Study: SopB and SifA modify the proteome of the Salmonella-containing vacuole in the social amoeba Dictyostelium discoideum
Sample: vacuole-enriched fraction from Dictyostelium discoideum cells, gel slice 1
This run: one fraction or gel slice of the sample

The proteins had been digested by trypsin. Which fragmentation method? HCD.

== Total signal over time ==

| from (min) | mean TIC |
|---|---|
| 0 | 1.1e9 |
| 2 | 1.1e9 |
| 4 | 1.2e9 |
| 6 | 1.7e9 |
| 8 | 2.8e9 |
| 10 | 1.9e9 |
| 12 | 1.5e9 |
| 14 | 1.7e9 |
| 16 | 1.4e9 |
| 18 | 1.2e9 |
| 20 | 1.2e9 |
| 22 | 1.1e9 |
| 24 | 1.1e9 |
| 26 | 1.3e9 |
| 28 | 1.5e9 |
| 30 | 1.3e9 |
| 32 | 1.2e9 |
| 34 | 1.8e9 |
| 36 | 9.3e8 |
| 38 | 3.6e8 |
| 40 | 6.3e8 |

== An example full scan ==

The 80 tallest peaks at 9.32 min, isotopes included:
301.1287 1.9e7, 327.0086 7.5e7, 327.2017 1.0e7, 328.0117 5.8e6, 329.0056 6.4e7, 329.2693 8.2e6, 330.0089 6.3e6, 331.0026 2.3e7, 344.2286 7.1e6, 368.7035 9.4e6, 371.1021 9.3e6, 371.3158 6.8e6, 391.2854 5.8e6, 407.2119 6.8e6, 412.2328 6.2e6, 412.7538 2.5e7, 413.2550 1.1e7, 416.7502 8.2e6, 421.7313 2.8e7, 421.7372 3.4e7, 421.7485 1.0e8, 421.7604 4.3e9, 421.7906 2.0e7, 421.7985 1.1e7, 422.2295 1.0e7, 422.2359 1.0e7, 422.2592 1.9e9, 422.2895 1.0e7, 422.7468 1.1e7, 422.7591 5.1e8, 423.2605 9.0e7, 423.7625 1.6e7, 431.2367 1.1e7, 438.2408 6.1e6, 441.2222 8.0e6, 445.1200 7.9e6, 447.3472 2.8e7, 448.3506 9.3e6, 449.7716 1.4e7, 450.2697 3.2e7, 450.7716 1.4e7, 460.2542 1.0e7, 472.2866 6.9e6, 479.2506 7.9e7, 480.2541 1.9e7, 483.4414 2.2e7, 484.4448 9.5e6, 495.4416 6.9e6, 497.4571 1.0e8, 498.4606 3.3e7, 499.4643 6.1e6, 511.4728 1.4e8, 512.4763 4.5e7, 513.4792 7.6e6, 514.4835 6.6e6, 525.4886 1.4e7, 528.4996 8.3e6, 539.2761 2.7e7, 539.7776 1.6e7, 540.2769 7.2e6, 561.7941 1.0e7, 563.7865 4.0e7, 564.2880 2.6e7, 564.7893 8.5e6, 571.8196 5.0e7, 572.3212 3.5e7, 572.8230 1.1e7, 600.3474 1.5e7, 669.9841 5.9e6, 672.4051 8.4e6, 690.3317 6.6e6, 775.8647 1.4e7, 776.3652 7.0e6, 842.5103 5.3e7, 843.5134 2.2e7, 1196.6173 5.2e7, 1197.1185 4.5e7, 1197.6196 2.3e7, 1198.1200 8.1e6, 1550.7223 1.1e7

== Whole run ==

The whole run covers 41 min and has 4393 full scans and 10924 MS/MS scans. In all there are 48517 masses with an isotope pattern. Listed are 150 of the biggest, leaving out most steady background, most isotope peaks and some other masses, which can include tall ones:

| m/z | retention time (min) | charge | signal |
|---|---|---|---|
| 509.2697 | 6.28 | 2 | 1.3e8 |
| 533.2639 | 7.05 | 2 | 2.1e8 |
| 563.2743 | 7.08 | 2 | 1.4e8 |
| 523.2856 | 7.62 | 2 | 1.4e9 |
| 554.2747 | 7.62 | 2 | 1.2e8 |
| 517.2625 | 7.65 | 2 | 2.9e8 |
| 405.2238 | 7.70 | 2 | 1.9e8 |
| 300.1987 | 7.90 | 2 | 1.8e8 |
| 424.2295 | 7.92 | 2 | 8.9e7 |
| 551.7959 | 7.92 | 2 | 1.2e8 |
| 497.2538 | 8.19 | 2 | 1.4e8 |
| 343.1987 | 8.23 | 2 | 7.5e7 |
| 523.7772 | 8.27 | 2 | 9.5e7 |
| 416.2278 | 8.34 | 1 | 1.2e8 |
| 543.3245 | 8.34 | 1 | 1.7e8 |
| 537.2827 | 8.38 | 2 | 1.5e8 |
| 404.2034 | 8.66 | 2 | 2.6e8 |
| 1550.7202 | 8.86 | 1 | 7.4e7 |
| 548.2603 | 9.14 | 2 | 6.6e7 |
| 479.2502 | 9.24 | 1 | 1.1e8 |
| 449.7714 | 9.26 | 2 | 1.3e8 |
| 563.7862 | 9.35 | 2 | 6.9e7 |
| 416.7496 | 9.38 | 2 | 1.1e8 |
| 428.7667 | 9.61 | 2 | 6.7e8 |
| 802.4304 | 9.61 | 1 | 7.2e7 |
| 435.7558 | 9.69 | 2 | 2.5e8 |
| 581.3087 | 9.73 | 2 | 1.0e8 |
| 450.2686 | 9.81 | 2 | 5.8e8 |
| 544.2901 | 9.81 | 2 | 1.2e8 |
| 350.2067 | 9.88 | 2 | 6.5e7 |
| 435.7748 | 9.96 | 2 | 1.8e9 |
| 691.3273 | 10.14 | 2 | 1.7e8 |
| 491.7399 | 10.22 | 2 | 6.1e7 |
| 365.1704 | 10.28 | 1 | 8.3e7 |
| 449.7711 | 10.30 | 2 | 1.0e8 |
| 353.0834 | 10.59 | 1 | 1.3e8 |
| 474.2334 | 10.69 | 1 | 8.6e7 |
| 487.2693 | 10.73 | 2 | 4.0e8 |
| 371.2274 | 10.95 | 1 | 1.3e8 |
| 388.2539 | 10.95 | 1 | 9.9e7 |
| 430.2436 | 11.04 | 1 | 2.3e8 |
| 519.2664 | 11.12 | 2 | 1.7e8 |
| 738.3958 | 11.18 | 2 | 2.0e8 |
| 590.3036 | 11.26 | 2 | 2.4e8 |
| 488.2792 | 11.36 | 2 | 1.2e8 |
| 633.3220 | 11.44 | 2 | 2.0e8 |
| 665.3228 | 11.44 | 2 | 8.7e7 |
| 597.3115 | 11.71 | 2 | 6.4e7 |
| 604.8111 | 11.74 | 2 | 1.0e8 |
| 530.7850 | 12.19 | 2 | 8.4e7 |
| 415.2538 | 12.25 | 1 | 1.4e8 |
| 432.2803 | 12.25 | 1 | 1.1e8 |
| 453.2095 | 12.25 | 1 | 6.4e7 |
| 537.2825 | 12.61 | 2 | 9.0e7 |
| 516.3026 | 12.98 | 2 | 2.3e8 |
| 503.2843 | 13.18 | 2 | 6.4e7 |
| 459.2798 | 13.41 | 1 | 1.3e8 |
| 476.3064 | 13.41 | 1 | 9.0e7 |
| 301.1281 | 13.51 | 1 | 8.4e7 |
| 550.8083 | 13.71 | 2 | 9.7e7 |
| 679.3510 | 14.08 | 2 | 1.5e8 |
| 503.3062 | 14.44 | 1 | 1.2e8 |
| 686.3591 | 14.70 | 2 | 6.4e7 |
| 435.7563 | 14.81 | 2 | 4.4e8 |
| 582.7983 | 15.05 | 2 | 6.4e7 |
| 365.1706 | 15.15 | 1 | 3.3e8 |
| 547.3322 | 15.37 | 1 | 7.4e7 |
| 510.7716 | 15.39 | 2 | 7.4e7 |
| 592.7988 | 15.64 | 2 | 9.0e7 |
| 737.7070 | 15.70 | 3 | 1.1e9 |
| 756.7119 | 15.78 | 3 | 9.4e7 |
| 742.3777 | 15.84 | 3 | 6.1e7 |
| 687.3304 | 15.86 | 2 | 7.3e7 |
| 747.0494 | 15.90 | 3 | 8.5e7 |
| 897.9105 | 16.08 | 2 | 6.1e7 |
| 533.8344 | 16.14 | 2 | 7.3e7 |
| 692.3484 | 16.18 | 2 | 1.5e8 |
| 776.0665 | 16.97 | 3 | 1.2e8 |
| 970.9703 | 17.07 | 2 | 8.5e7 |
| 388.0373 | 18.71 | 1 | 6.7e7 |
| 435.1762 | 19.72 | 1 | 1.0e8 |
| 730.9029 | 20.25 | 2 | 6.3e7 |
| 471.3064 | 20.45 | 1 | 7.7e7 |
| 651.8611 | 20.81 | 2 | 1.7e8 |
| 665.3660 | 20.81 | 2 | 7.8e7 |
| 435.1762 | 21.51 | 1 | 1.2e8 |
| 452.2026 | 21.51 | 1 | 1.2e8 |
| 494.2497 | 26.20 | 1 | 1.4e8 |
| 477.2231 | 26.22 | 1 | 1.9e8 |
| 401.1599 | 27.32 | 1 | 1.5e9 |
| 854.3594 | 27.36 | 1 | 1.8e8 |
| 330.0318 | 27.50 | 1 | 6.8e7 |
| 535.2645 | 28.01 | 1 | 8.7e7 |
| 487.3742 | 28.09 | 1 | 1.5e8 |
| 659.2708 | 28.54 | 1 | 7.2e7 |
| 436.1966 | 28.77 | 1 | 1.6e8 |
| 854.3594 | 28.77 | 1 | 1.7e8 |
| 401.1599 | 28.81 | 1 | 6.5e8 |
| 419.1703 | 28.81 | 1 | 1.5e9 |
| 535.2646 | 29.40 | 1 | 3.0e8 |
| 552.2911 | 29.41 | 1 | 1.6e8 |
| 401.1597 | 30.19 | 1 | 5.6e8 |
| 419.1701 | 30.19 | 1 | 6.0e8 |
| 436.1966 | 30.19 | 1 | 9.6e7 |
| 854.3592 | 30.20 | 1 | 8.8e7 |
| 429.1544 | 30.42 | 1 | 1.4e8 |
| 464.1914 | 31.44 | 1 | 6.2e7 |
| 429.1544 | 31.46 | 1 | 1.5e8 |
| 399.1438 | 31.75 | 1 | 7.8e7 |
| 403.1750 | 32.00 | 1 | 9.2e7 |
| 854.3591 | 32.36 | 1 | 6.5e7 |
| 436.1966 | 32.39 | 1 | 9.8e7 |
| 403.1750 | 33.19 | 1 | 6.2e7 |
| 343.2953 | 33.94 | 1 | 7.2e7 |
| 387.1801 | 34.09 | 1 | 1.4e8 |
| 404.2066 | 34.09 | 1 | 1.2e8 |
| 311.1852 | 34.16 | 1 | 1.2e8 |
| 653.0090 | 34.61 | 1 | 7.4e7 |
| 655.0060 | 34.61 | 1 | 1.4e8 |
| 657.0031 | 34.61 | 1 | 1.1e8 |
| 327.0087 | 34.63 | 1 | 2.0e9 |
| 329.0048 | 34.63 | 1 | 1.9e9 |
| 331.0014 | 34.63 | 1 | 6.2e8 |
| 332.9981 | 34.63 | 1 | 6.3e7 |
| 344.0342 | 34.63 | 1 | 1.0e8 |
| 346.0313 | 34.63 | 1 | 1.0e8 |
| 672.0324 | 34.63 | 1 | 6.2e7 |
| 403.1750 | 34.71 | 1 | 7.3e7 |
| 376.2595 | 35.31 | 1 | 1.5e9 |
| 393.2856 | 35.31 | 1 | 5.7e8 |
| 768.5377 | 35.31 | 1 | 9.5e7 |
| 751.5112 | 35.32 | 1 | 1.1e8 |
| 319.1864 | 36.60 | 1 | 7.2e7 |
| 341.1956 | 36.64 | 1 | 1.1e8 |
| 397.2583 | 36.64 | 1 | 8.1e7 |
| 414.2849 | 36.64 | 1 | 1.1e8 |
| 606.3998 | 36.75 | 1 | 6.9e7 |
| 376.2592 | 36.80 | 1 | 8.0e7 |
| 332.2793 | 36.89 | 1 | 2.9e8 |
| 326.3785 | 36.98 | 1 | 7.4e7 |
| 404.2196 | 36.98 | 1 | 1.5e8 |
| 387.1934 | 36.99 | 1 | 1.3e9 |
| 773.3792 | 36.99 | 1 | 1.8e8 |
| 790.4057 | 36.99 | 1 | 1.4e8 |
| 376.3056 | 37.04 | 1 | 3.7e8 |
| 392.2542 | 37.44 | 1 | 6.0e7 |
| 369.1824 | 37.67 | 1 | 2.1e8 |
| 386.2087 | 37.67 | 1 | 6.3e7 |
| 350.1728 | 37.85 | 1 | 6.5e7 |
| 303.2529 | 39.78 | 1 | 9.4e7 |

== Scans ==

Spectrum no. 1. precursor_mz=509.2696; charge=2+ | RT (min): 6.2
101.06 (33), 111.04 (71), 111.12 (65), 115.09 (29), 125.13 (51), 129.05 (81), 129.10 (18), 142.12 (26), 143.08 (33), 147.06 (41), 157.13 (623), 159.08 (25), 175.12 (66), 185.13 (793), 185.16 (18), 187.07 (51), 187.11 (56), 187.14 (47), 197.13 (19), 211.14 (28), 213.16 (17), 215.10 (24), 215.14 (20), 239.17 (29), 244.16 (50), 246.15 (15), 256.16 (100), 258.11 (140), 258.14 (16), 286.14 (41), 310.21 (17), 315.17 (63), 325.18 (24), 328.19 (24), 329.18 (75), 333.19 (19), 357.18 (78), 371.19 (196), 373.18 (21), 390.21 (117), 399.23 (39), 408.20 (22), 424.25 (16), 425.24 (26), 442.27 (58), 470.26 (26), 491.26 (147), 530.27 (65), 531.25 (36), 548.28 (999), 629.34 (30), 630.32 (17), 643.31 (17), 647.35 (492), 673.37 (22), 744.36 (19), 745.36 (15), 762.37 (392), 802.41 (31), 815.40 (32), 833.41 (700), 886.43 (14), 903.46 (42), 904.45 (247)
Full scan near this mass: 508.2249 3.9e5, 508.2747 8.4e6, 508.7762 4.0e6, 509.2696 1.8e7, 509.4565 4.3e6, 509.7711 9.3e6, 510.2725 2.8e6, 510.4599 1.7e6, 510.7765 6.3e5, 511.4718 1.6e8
Putative peptide: LAADVGTGSAR
Reliability: 99%
Close rivals: n/a
Source protein: Mitochondrial substrate carrier family protein ancA (ancA, O97470)
Fragment annotation:
101.06 33 ?
111.04 71 ?
111.12 65 ?
115.09 29 internal AA-CO
125.13 51 ?
129.05 81 ?
129.10 18 ?
142.12 26 ?
143.08 33 internal AA
147.06 41 ?
157.13 623 a2+
159.08 25 internal GT
175.12 66 y1+
185.13 793 b2+
185.16 18 ?
187.07 51 internal AD
187.11 56 internal DV-CO
187.14 47 ?
197.13 19 ?
211.14 28 ?
213.16 17 ?
215.10 24 internal DV
215.14 20 ?
239.17 29 ?
244.16 50 ?
246.15 15 y2+
256.16 100 b3+
258.11 140 internal AAD
258.14 16 internal VGT
286.14 41 internal ADV
310.21 17 ?
315.17 63 y7-H2O++
325.18 24 ?
328.19 24 ?
329.18 75 ?
333.19 19 y3+
357.18 78 internal AADV
371.19 196 b4+
373.18 21 y4-NH3+
390.21 117 y4+
399.23 39 ?
408.20 22 y9-H2O++
424.25 16 ?
425.24 26 ?
442.27 58 a5+
470.26 26 b5+
491.26 147 y5+
530.27 65 y6-H2O+
531.25 36 y6-NH3+
548.28 999 y6+
629.34 30 y7-H2O+
630.32 17 y7-NH3+
643.31 17 ?
647.35 492 y7+
673.37 22 ?
744.36 19 y8-H2O+
745.36 15 ?
762.37 392 y8+
802.41 31 ?
815.40 32 y9-H2O+
833.41 700 y9+
886.43 14 y10-H2O+
903.46 42 ?
904.45 247 y10+

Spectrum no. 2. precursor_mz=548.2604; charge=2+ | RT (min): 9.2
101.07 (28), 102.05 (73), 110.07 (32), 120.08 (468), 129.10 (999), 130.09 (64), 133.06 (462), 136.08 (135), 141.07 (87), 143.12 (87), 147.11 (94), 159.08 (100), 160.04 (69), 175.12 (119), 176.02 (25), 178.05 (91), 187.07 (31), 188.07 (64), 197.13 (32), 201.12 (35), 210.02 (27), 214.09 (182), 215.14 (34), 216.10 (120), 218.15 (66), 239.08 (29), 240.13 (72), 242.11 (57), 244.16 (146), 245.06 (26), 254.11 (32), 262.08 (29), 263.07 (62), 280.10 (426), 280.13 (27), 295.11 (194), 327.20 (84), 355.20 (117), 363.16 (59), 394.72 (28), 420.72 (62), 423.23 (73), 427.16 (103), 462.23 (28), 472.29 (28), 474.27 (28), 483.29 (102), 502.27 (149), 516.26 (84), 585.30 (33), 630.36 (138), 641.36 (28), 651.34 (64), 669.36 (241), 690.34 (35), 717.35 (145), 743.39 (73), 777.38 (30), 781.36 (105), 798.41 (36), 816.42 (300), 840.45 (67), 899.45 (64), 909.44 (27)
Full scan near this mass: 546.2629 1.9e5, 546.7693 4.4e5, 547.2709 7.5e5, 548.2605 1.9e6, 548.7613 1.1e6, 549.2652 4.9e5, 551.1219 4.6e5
Putative peptide: GEKPSGLFM(ox)N
Reliability: 99%
Close rivals: n/a
Source protein: Uncharacterized protein (DDB_G0275243, Q554H6)
Fragment annotation:
101.07 28 ?
102.05 73 imm E
110.07 32 ?
120.08 468 imm F
129.10 999 ?
130.09 64 ?
133.06 462 y1+
136.08 135 ?
141.07 87 ?
143.12 87 ?
147.11 94 ?
159.08 100 a2+
160.04 69 ?
175.12 119 ?
176.02 25 ?
178.05 91 ?
187.07 31 b2+
188.07 64 ?
197.13 32 ?
201.12 35 ?
210.02 27 ?
214.09 182 ?
215.14 34 ?
216.10 120 y2-CH4SO+
218.15 66 ?
239.08 29 ?
240.13 72 ?
242.11 57 internal PSG
244.16 146 ?
245.06 26 ?
254.11 32 ?
262.08 29 y2-H2O+
263.07 62 y2-NH3+
280.10 426 y2+
280.13 27 ?
295.11 194 ?
327.20 84 ?
355.20 117 internal EKP
363.16 59 y3-CH4SO+
394.72 28 ?
420.72 62 ?
423.23 73 ?
427.16 103 y3+
462.23 28 ?
472.29 28 ?
474.27 28 ?
483.29 102 ?
502.27 149 internal PSGLF
516.26 84 prec-CH4SO++
585.30 33 ?
630.36 138 ?
641.36 28 a7+
651.34 64 b7-H2O+
669.36 241 b7+
690.34 35 ?
717.35 145 y7-CH4SO+
743.39 73 ?
777.38 30 ?
781.36 105 y7+
798.41 36 b8-H2O+
816.42 300 b8+
840.45 67 ?
899.45 64 ?
909.44 27 y8+

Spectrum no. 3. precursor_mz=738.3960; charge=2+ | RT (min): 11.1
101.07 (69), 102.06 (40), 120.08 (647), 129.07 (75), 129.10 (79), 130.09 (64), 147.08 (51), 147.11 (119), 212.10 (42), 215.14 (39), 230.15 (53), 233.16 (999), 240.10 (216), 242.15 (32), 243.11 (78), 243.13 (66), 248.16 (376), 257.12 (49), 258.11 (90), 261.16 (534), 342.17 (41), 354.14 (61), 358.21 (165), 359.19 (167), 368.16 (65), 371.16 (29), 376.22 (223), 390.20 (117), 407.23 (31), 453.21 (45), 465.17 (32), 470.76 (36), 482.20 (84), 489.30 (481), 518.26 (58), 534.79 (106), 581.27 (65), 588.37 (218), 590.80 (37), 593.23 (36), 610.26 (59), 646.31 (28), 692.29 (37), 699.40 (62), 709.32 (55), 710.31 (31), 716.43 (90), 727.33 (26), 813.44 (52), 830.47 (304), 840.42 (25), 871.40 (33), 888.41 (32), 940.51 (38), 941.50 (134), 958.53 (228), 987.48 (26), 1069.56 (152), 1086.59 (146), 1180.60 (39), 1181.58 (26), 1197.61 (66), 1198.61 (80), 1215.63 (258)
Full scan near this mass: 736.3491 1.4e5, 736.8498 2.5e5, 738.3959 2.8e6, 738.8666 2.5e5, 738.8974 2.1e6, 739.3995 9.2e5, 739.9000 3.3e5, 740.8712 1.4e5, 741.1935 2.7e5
Putative peptide: FLEQQNQVLQTK
Reliability: 99%
Close rivals: n/a
Source protein: Keratin, type II cytoskeletal 1 (KRT1, P04264, Homo sapiens) (or a close relative), a common contaminant
Fragment annotation:
101.07 69 imm Q
102.06 40 imm E
120.08 647 imm F
129.07 75 ?
129.10 79 y1-H2O+
130.09 64 y1-NH3+
147.08 51 ?
147.11 119 y1+
212.10 42 ?
215.14 39 internal LE-CO
230.15 53 y2-H2O+
233.16 999 a2+
240.10 216 internal EQ-H2O
242.15 32 internal LQ
243.11 78 internal QN
243.13 66 internal LE
248.16 376 y2+
257.12 49 internal QQ
258.11 90 internal EQ
261.16 534 b2+
342.17 41 internal NQV
354.14 61 ?
358.21 165 y3-H2O+
359.19 167 y3-NH3+
368.16 65 ?
371.16 29 internal QQN
376.22 223 y3+
390.20 117 b3+
407.23 31 y7-NH3++
453.21 45 ?
465.17 32 ?
470.76 36 y8-H2O++
482.20 84 ?
489.30 481 y4+
518.26 58 b4+
534.79 106 y9-H2O++
581.27 65 ?
588.37 218 y5+
590.80 37 ?
593.23 36 ?
610.26 59 ?
646.31 28 b5+
692.29 37 ?
699.40 62 y6-NH3+
709.32 55 ?
710.31 31 ?
716.43 90 y6+
727.33 26 ?
813.44 52 y7-NH3+
830.47 304 y7+
840.42 25 ?
871.40 33 b7-NH3+
888.41 32 b7+
940.51 38 y8-H2O+
941.50 134 y8-NH3+
958.53 228 y8+
987.48 26 b8+
1069.56 152 y9-NH3+
1086.59 146 y9+
1180.60 39 ?
1181.58 26 ?
1197.61 66 y10-H2O+
1198.61 80 y10-NH3+
1215.63 258 y10+

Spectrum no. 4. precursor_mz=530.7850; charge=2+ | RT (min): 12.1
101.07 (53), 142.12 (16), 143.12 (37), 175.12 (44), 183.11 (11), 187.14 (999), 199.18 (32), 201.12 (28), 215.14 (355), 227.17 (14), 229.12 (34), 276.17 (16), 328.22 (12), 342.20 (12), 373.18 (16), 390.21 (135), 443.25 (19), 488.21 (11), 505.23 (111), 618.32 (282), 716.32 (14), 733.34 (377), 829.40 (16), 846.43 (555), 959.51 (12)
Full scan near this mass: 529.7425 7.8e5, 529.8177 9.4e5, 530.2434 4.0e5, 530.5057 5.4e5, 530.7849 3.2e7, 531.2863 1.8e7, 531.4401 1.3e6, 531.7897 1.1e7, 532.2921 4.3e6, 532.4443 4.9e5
Putative peptide: TLLDIDNTR
Reliability: 99%
Close rivals: n/a
Source protein: Keratin, type I cytoskeletal 9 (KRT9, P35527, Homo sapiens) (or a close relative), a common contaminant
Fragment annotation:
101.07 53 ?
142.12 16 ?
143.12 37 ?
175.12 44 y1+
183.11 11 ?
187.14 999 a2+
199.18 32 internal LL-CO
201.12 28 internal LD-CO
215.14 355 b2+
227.17 14 internal LL
229.12 34 internal LD
276.17 16 y2+
328.22 12 b3+
342.20 12 internal LLD
373.18 16 y3-NH3+
390.21 135 y3+
443.25 19 b4+
488.21 11 y4-NH3+
505.23 111 y4+
618.32 282 y5+
716.32 14 y6-NH3+
733.34 377 y6+
829.40 16 y7-NH3+
846.43 555 y7+
959.51 12 y8+

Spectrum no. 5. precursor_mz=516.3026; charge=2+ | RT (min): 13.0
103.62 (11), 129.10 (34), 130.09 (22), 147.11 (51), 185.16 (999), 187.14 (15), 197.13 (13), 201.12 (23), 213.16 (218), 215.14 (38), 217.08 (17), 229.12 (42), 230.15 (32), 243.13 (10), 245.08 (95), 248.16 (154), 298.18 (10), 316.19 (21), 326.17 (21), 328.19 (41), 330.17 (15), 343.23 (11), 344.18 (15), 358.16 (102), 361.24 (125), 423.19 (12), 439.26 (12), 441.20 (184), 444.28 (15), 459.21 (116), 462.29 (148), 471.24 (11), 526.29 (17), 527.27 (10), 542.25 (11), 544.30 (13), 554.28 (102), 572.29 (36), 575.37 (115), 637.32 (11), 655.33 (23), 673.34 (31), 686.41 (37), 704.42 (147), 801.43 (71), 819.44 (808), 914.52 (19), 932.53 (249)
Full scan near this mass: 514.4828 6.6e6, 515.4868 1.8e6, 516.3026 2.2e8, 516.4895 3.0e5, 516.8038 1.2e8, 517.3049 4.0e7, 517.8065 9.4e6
Putative peptide: VLDELTLTK
Reliability: 99%
Close rivals: n/a
Source protein: Keratin, type I cytoskeletal 10 (KRT10, P13645, Homo sapiens) (or a close relative), a common contaminant
Fragment annotation:
103.62 11 ?
129.10 34 y1-H2O+
130.09 22 y1-NH3+
147.11 51 y1+
185.16 999 a2+
187.14 15 internal LT-CO
197.13 13 internal LT-H2O
201.12 23 internal LD-CO
213.16 218 b2+
215.14 38 internal LT
217.08 17 internal DE-CO
229.12 42 internal LD
230.15 32 y2-H2O+
243.13 10 internal EL
245.08 95 internal DE
248.16 154 y2+
298.18 10 internal TLT-H2O
316.19 21 internal TLT
326.17 21 internal ELT-H2O
328.19 41 b3+
330.17 15 ?
343.23 11 y3-H2O+
344.18 15 internal ELT
358.16 102 internal LDE
361.24 125 y3+
423.19 12 ?
439.26 12 ?
441.20 184 ?
444.28 15 y4-H2O+
459.21 116 internal DELT
462.29 148 y4+
471.24 11 internal LDEL
526.29 17 ?
527.27 10 ?
542.25 11 ?
544.30 13 ?
554.28 102 ?
572.29 36 ?
575.37 115 y5+
637.32 11 ?
655.33 23 ?
673.34 31 ?
686.41 37 y6-H2O+
704.42 147 y6+
801.43 71 y7-H2O+
819.44 808 y7+
914.52 19 y8-H2O+
932.53 249 y8+

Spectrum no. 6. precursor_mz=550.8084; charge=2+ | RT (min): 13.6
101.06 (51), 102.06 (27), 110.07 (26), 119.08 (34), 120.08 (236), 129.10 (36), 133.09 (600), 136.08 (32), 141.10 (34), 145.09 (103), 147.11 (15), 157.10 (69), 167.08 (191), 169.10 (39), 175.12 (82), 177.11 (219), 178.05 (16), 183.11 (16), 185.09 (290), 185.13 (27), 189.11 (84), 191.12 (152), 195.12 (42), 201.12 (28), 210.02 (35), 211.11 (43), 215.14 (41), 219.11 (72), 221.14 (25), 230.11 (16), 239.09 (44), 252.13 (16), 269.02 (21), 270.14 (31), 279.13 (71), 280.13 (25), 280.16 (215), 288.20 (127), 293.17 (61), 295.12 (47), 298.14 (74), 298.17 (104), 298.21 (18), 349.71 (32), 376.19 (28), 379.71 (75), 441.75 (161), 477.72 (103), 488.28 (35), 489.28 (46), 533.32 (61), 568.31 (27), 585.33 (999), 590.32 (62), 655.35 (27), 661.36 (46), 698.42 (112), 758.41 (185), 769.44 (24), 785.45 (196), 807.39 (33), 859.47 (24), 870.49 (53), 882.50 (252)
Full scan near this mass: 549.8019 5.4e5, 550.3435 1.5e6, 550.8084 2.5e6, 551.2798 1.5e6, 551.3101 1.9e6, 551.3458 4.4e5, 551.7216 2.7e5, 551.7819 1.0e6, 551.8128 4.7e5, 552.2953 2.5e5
Putative peptide: FAPSIPAEIR
Reliability: 99%
Close rivals: n/a
Source protein: Large ribosomal subunit protein eL6 (rpl6, Q54D63)
Fragment annotation:
101.06 51 ?
102.06 27 imm E
110.07 26 ?
119.08 34 ?
120.08 236 imm F
129.10 36 ?
133.09 600 ?
136.08 32 ?
141.10 34 internal AP-CO
145.09 103 ?
147.11 15 ?
157.10 69 internal PS-CO
167.08 191 internal PS-H2O
169.10 39 internal AP
175.12 82 y1+
177.11 219 ?
178.05 16 ?
183.11 16 internal SI-H2O
185.09 290 internal PS
185.13 27 ?
189.11 84 ?
191.12 152 a2+
195.12 42 ?
201.12 28 internal SI
210.02 35 ?
211.11 43 ?
215.14 41 ?
219.11 72 b2+
221.14 25 ?
230.11 16 ?
239.09 44 ?
252.13 16 ?
269.02 21 ?
270.14 31 ?
279.13 71 ?
280.13 25 ?
280.16 215 internal PSI-H2O
288.20 127 y2+
293.17 61 y5++
295.12 47 ?
298.14 74 internal PAE
298.17 104 internal PSI
298.21 18 ?
349.71 32 y6++
376.19 28 ?
379.71 75 ?
441.75 161 y8++
477.72 103 ?
488.28 35 y4+
489.28 46 ?
533.32 61 ?
568.31 27 y5-NH3+
585.33 999 y5+
590.32 62 ?
655.35 27 ?
661.36 46 ?
698.42 112 y6+
758.41 185 ?
769.44 24 ?
785.45 196 y7+
807.39 33 ?
859.47 24 ?
870.49 53 ?
882.50 252 y8+

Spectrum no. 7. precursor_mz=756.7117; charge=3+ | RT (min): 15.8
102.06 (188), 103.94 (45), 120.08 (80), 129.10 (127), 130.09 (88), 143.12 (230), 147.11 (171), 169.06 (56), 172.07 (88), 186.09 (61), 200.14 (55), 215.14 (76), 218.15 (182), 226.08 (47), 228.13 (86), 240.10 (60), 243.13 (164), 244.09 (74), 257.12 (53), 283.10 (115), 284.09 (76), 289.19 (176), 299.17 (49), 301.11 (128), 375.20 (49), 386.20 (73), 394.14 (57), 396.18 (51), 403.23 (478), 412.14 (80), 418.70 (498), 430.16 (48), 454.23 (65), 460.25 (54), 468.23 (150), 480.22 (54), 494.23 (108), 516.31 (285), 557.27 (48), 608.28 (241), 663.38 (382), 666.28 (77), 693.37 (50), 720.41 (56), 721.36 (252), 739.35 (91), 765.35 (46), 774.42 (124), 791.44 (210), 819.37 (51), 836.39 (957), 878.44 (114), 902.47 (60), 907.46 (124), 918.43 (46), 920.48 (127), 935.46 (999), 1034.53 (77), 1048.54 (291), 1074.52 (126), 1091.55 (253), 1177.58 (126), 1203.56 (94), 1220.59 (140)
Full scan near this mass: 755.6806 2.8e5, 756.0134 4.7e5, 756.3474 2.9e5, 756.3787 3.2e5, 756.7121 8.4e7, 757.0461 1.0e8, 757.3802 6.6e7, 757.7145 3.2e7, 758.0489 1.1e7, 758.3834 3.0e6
Putative peptide: (cam)-LGEHNIDVLEGNEQFINAAK
Reliability: 65%
Close rivals: none of these, 35%
Source protein: Trypsin (P00761, Sus scrofa), a common contaminant, if the peptide is right
Fragment annotation:
102.06 188 imm E
103.94 45 ?
120.08 80 imm F
129.10 127 y1-H2O+
130.09 88 y1-NH3+
143.12 230 a1+
147.11 171 y1+
169.06 56 ?
172.07 88 internal GN
186.09 61 internal NA
200.14 55 a2+
215.14 76 internal LE-CO
218.15 182 y2+
226.08 47 internal NE-H2O
228.13 86 b2+
240.10 60 ?
243.13 164 internal LE
244.09 74 internal NE
257.12 53 internal NAA
283.10 115 internal EGN-H2O
284.09 76 ?
289.19 176 y3+
299.17 49 internal INA
301.11 128 internal EGN
375.20 49 internal FIN
386.20 73 y4-NH3+
394.14 57 ?
396.18 51 ?
403.23 478 y4+
412.14 80 ?
418.70 498 b7++
430.16 48 internal EGNE
454.23 65 ?
460.25 54 ?
468.23 150 b8++
480.22 54 internal HNID
494.23 108 b4+
516.31 285 y5+
557.27 48 ?
608.28 241 b5+
663.38 382 y6+
666.28 77 ?
693.37 50 a6+
720.41 56 ?
721.36 252 b6+
739.35 91 b13++
765.35 46 ?
774.42 124 y7-NH3+
791.44 210 y7+
819.37 51 b7-NH3+
836.39 957 b7+
878.44 114 ?
902.47 60 y8-H2O+
907.46 124 a8+
918.43 46 b8-NH3+
920.48 127 y8+
935.46 999 b8+
1034.53 77 y9+
1048.54 291 b9+
1074.52 126 y10-NH3+
1091.55 253 y10+
1177.58 126 b10+
1203.56 94 y11-NH3+
1220.59 140 y11+

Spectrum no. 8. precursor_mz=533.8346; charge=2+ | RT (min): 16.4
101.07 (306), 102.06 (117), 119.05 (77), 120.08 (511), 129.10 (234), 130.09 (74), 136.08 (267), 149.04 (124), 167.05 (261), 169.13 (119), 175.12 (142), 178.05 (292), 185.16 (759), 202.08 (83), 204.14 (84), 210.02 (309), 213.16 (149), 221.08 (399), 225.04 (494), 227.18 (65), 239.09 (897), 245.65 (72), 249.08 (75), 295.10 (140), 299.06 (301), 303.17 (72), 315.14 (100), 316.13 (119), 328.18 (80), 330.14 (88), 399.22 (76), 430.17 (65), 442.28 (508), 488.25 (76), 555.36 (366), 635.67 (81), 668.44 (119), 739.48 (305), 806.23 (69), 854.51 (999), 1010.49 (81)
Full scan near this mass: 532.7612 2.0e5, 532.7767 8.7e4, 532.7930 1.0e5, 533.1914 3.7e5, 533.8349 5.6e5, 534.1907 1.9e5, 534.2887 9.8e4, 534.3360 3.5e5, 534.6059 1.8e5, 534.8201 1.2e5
Putative peptide: IVDALLPIGR
Reliability: 99%
Close rivals: n/a
Source protein: ATP synthase subunit alpha, mitochondrial (atp1, Q9XPJ9)
Fragment annotation:
101.07 306 ?
102.06 117 ?
119.05 77 ?
120.08 511 ?
129.10 234 ?
130.09 74 ?
136.08 267 ?
149.04 124 ?
167.05 261 ?
169.13 119 ?
175.12 142 y1+
178.05 292 ?
185.16 759 a2+
202.08 83 ?
204.14 84 ?
210.02 309 ?
213.16 149 b2+
221.08 399 ?
225.04 494 ?
227.18 65 ?
239.09 897 ?
245.65 72 ?
249.08 75 ?
295.10 140 ?
299.06 301 ?
303.17 72 ?
315.14 100 ?
316.13 119 ?
328.18 80 b3+
330.14 88 ?
399.22 76 b4+
430.17 65 ?
442.28 508 y4+
488.25 76 ?
555.36 366 y5+
635.67 81 ?
668.44 119 y6+
739.48 305 y7+
806.23 69 ?
854.51 999 y8+
1010.49 81 ?

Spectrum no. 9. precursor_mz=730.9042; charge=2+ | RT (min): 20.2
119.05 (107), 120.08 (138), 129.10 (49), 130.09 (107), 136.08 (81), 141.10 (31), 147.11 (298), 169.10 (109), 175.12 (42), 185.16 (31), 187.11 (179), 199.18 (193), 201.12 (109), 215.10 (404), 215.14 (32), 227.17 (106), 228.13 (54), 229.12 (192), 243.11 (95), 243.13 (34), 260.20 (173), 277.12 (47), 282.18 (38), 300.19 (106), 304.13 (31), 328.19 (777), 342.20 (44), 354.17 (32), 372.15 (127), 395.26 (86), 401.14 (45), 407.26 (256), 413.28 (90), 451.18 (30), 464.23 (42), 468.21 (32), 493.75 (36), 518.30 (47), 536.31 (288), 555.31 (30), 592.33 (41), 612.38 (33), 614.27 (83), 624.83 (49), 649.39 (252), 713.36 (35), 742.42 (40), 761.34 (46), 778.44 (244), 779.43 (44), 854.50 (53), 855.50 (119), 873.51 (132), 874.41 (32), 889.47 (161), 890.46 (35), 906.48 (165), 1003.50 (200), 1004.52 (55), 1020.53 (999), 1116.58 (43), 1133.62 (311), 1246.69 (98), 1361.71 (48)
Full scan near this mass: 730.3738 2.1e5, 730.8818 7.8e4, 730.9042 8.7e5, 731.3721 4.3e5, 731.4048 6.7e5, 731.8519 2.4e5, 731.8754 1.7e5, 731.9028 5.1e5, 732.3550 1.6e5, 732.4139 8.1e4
Putative peptide: VDLLNQEIEFLK
Reliability: 99%
Close rivals: n/a
Source protein: Keratin, type II cytoskeletal 2 epidermal (KRT2, P35908, Homo sapiens) (or a close relative), a common contaminant
Fragment annotation:
119.05 107 ?
120.08 138 imm F
129.10 49 y1-H2O+
130.09 107 y1-NH3+
136.08 81 ?
141.10 31 ?
147.11 298 y1+
169.10 109 ?
175.12 42 ?
185.16 31 ?
187.11 179 a2+
199.18 193 internal LL-CO
201.12 109 internal DL-CO
215.10 404 b2+
215.14 32 internal EI-CO
227.17 106 internal LL
228.13 54 internal LN
229.12 192 internal DL
243.11 95 internal NQ
243.13 34 internal EI
260.20 173 y2+
277.12 47 internal EF
282.18 38 ?
300.19 106 a3+
304.13 31 ?
328.19 777 b3+
342.20 44 internal DLL
354.17 32 ?
372.15 127 internal NQE
395.26 86 ?
401.14 45 ?
407.26 256 y3+
413.28 90 ?
451.18 30 ?
464.23 42 ?
468.21 32 ?
493.75 36 ?
518.30 47 y4-H2O+
536.31 288 y4+
555.31 30 b5+
592.33 41 ?
612.38 33 ?
614.27 83 ?
624.83 49 ?
649.39 252 y5+
713.36 35 ?
742.42 40 ?
761.34 46 ?
778.44 244 y6+
779.43 44 ?
854.50 53 ?
855.50 119 ?
873.51 132 ?
874.41 32 ?
889.47 161 y7-NH3+
890.46 35 ?
906.48 165 y7+
1003.50 200 y8-NH3+
1004.52 55 ?
1020.53 999 y8+
1116.58 43 y9-NH3+
1133.62 311 y9+
1246.69 98 y10+
1361.71 48 y11+

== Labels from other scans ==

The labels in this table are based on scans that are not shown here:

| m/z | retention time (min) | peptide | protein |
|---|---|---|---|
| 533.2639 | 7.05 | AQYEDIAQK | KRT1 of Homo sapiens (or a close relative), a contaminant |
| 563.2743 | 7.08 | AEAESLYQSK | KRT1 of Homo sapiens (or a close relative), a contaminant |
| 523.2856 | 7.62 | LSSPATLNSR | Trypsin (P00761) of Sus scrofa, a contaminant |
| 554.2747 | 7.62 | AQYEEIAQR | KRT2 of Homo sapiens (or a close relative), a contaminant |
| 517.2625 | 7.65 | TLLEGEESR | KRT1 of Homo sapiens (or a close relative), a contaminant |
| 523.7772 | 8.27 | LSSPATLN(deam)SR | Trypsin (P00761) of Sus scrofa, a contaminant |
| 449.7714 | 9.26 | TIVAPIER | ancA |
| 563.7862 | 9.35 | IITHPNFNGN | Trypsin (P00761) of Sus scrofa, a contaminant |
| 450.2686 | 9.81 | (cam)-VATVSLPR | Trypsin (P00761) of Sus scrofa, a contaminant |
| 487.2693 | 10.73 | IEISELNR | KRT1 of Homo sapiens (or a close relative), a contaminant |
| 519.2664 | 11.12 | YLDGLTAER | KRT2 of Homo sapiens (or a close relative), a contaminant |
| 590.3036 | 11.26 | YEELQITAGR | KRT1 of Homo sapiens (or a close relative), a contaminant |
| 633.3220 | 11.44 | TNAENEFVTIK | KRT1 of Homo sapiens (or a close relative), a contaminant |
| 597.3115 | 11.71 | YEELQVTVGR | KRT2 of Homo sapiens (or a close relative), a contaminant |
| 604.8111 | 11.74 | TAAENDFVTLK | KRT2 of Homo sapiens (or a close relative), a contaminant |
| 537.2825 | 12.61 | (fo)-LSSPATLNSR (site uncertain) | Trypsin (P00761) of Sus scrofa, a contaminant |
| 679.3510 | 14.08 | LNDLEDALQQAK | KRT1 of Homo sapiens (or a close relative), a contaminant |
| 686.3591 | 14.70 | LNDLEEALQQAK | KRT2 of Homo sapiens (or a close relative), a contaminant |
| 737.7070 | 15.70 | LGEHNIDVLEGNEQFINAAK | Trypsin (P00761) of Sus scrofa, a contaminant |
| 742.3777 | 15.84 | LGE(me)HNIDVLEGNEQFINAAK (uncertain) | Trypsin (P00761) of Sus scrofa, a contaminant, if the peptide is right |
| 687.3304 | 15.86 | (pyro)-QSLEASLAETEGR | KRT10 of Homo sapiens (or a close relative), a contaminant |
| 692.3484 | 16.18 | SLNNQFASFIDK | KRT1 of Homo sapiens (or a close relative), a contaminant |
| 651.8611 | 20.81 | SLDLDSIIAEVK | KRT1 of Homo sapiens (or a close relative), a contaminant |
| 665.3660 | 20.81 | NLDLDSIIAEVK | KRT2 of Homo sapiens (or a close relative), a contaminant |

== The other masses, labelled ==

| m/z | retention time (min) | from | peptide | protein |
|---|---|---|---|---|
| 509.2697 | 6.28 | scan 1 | LAADVGTGSAR | ancA |
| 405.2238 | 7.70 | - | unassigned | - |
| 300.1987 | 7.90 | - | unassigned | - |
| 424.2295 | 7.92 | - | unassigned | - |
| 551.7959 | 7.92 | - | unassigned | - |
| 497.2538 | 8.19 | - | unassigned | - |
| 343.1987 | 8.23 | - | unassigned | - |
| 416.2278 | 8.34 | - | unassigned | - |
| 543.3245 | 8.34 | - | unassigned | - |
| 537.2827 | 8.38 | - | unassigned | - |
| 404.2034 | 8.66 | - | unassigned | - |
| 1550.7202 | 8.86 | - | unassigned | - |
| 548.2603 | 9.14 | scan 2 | GEKPSGLFM(ox)N | Uncharacterized protein (Q554H6) |
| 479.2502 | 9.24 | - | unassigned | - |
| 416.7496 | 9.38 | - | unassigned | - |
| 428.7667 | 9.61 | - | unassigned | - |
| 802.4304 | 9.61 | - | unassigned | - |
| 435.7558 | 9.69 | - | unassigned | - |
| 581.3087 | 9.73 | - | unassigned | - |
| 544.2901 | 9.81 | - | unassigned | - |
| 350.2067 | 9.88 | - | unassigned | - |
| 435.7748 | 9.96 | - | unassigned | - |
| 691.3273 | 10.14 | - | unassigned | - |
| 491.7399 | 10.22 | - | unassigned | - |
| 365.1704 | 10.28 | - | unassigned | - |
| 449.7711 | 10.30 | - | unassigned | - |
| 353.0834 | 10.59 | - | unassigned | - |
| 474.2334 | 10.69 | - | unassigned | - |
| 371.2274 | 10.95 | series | probably an ethoxylated polymer, one of a series with steps of C2H4O | - |
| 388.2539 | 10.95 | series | probably an ethoxylated polymer, one of a series with steps of C2H4O | - |
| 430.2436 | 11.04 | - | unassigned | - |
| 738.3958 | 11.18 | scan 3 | FLEQQNQVLQTK | KRT1 of Homo sapiens (or a close relative), a contaminant |
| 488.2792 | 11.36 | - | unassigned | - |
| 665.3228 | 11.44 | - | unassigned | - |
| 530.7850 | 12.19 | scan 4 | TLLDIDNTR | KRT9 of Homo sapiens (or a close relative), a contaminant |
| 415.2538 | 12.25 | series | probably an ethoxylated polymer, one of a series with steps of C2H4O | - |
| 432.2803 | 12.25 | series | probably an ethoxylated polymer, one of a series with steps of C2H4O | - |
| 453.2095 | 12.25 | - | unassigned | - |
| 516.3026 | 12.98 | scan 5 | VLDELTLTK | KRT10 of Homo sapiens (or a close relative), a contaminant |
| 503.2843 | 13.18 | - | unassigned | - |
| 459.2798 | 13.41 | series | probably an ethoxylated polymer, one of a series with steps of C2H4O | - |
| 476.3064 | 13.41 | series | probably an ethoxylated polymer, one of a series with steps of C2H4O | - |
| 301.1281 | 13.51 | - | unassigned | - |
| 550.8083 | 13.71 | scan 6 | FAPSIPAEIR | rpl6 |
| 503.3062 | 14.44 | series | probably an ethoxylated polymer, one of a series with steps of C2H4O | - |
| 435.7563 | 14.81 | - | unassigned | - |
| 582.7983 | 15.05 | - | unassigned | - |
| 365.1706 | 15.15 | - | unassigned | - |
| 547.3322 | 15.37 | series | probably an ethoxylated polymer, one of a series with steps of C2H4O | - |
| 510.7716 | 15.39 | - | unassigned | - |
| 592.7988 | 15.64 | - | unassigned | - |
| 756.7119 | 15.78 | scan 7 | (cam)-LGEHNIDVLEGNEQFINAAK (uncertain) | Trypsin (P00761) of Sus scrofa, a contaminant, if the peptide is right |
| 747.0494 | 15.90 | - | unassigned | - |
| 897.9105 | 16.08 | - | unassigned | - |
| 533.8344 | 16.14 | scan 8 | IVDALLPIGR | atp1 |
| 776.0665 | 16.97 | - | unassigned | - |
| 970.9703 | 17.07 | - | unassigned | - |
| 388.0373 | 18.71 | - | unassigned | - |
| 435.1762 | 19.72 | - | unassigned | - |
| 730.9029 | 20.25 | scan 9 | VDLLNQEIEFLK | KRT2 of Homo sapiens (or a close relative), a contaminant |
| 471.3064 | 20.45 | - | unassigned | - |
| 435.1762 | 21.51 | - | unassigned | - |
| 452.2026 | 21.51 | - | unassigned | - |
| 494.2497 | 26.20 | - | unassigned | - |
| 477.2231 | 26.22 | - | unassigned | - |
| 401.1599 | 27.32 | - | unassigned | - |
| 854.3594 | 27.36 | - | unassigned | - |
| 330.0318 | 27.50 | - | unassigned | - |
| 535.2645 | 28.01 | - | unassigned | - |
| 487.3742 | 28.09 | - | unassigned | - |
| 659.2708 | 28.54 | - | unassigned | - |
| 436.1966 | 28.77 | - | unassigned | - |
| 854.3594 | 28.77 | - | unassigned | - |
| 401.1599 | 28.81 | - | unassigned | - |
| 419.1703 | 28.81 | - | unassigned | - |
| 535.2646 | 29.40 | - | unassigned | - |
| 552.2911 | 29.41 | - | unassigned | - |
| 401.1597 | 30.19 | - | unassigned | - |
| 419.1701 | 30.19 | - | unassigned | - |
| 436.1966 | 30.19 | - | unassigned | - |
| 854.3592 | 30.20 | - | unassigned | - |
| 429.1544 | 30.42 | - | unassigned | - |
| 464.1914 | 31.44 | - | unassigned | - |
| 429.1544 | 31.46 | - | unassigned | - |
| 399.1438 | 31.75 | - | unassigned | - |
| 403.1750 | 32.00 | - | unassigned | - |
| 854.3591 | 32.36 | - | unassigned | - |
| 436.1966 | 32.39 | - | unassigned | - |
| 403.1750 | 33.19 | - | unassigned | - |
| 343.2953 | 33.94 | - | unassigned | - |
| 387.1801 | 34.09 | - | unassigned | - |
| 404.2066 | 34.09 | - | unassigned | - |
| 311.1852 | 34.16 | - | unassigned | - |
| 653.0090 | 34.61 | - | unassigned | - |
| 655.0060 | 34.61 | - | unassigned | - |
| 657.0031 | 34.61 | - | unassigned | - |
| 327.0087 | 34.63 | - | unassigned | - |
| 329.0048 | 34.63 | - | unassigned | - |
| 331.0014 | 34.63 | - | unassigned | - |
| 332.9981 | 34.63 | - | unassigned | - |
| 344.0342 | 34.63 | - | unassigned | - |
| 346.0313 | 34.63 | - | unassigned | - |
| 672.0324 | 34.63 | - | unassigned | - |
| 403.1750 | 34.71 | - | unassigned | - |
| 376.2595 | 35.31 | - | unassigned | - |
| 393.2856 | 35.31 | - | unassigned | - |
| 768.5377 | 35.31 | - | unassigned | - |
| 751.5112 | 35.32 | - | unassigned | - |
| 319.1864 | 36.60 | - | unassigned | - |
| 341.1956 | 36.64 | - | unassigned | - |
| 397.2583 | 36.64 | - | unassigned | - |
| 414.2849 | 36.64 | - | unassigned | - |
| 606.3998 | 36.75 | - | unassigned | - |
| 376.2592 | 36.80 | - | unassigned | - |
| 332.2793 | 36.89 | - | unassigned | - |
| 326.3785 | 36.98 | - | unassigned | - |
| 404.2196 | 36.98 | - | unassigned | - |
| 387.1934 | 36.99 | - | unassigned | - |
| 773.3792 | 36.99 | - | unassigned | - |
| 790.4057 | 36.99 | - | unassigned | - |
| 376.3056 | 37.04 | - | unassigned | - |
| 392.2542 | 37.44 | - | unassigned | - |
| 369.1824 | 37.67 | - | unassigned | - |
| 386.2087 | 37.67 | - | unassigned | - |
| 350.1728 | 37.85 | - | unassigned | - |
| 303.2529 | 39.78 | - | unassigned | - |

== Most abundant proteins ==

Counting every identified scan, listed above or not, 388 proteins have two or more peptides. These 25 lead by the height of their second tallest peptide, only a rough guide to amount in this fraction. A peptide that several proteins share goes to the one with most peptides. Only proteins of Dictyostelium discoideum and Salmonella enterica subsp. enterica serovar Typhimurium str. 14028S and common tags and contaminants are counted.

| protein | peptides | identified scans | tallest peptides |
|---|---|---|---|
| Trypsin (P00761, Sus scrofa), a common contaminant | 20 | 44 | 4.3e9 1.4e9 1.1e9 |
| Keratin, type II cytoskeletal 1 (KRT1, P04264, Homo sapiens), a common contaminant | 49 | 129 | 4.0e8 2.9e8 2.4e8 |
| Keratin, type I cytoskeletal 10 (KRT10, P13645, Homo sapiens), a common contaminant | 33 | 75 | 2.3e8 1.6e8 8.5e7 |
| Mitochondrial substrate carrier family protein ancA (ancA, O97470) | 20 | 31 | 1.3e8 1.3e8 4.1e7 |
| Keratin, type II cytoskeletal 2 epidermal (KRT2, P35908, Homo sapiens), a common contaminant | 41 | 82 | 1.7e8 1.2e8 1.0e8 |
| ATP synthase subunit alpha, mitochondrial (atp1, Q9XPJ9) | 26 | 50 | 7.3e7 6.0e7 5.2e7 |
| Large ribosomal subunit protein eL6 (rpl6, Q54D63) | 13 | 22 | 9.7e7 5.1e7 1.8e7 |
| Vacuolar proton translocating ATPase 100 kDa subunit (vatM, Q54E04) | 30 | 72 | 5.3e7 4.9e7 4.6e7 |
| Elongation factor 1-alpha (eef1a1, P0CT31) | 14 | 21 | 1.7e8 4.8e7 3.5e7 |
| Keratin, type I cytoskeletal 9 (KRT9, P35527, Homo sapiens), a common contaminant | 24 | 43 | 8.4e7 3.5e7 3.2e7 |
| Cytochrome c oxidase subunit 3 (cox3, O21049) | 4 | 7 | 2.9e7 2.8e7 1.4e7 |
| Major vault protein beta (mvpB, P54659) | 30 | 39 | 2.3e7 2.1e7 1.5e7 |
| Large ribosomal subunit protein uL3 (rpl3, P34113) | 18 | 33 | 3.1e7 2.1e7 1.7e7 |
| Myosin-2 heavy chain (mhcA, P08799) | 91 | 126 | 2.1e7 2.0e7 1.9e7 |
| EGF-like domain-containing protein (DDB_G0270488, Q55E77) | 44 | 58 | 2.2e7 2.0e7 1.9e7 |
| Dolichyl-diphosphooligosaccharide--protein glycosyltransferase subunit STT3 (stt3, Q54NM9) | 7 | 8 | 2.1e7 2.0e7 4.7e6 |
| Major vault protein alpha (mvpA, P34118) | 23 | 38 | 2.3e7 1.8e7 1.7e7 |
| Ubiquitin-ribosomal protein eL40 fusion protein (ubqB, P14794) (or a close relative) | 4 | 7 | 4.3e7 1.8e7 1.9e6 |
| Major actin (act1, P07830) (or a close relative) | 11 | 12 | 1.5e7 1.3e7 1.1e7 |
| Delta(14)-sterol reductase (erg24, Q54PP1) | 9 | 11 | 2.0e7 1.2e7 6.4e6 |
| WD40 repeat-containing protein (DDB_G0293070, Q54CB5) | 58 | 69 | 1.3e7 1.1e7 9.2e6 |
| Mitochondrial substrate carrier family protein N (mcfN, Q54BF6) | 8 | 9 | 1.7e7 1.1e7 1.1e7 |
| Large ribosomal subunit protein eL14 (rpl14, Q54Z09) | 6 | 7 | 1.2e7 1.1e7 9.4e6 |
| Poly [ADP-ribose] polymerase (DDB_G0289141, Q54HY5) | 44 | 60 | 1.2e7 1.0e7 1.0e7 |
| Uncharacterized protein (DDB_G0273247, Q557C7) | 28 | 30 | 1.5e7 1.0e7 6.8e6 |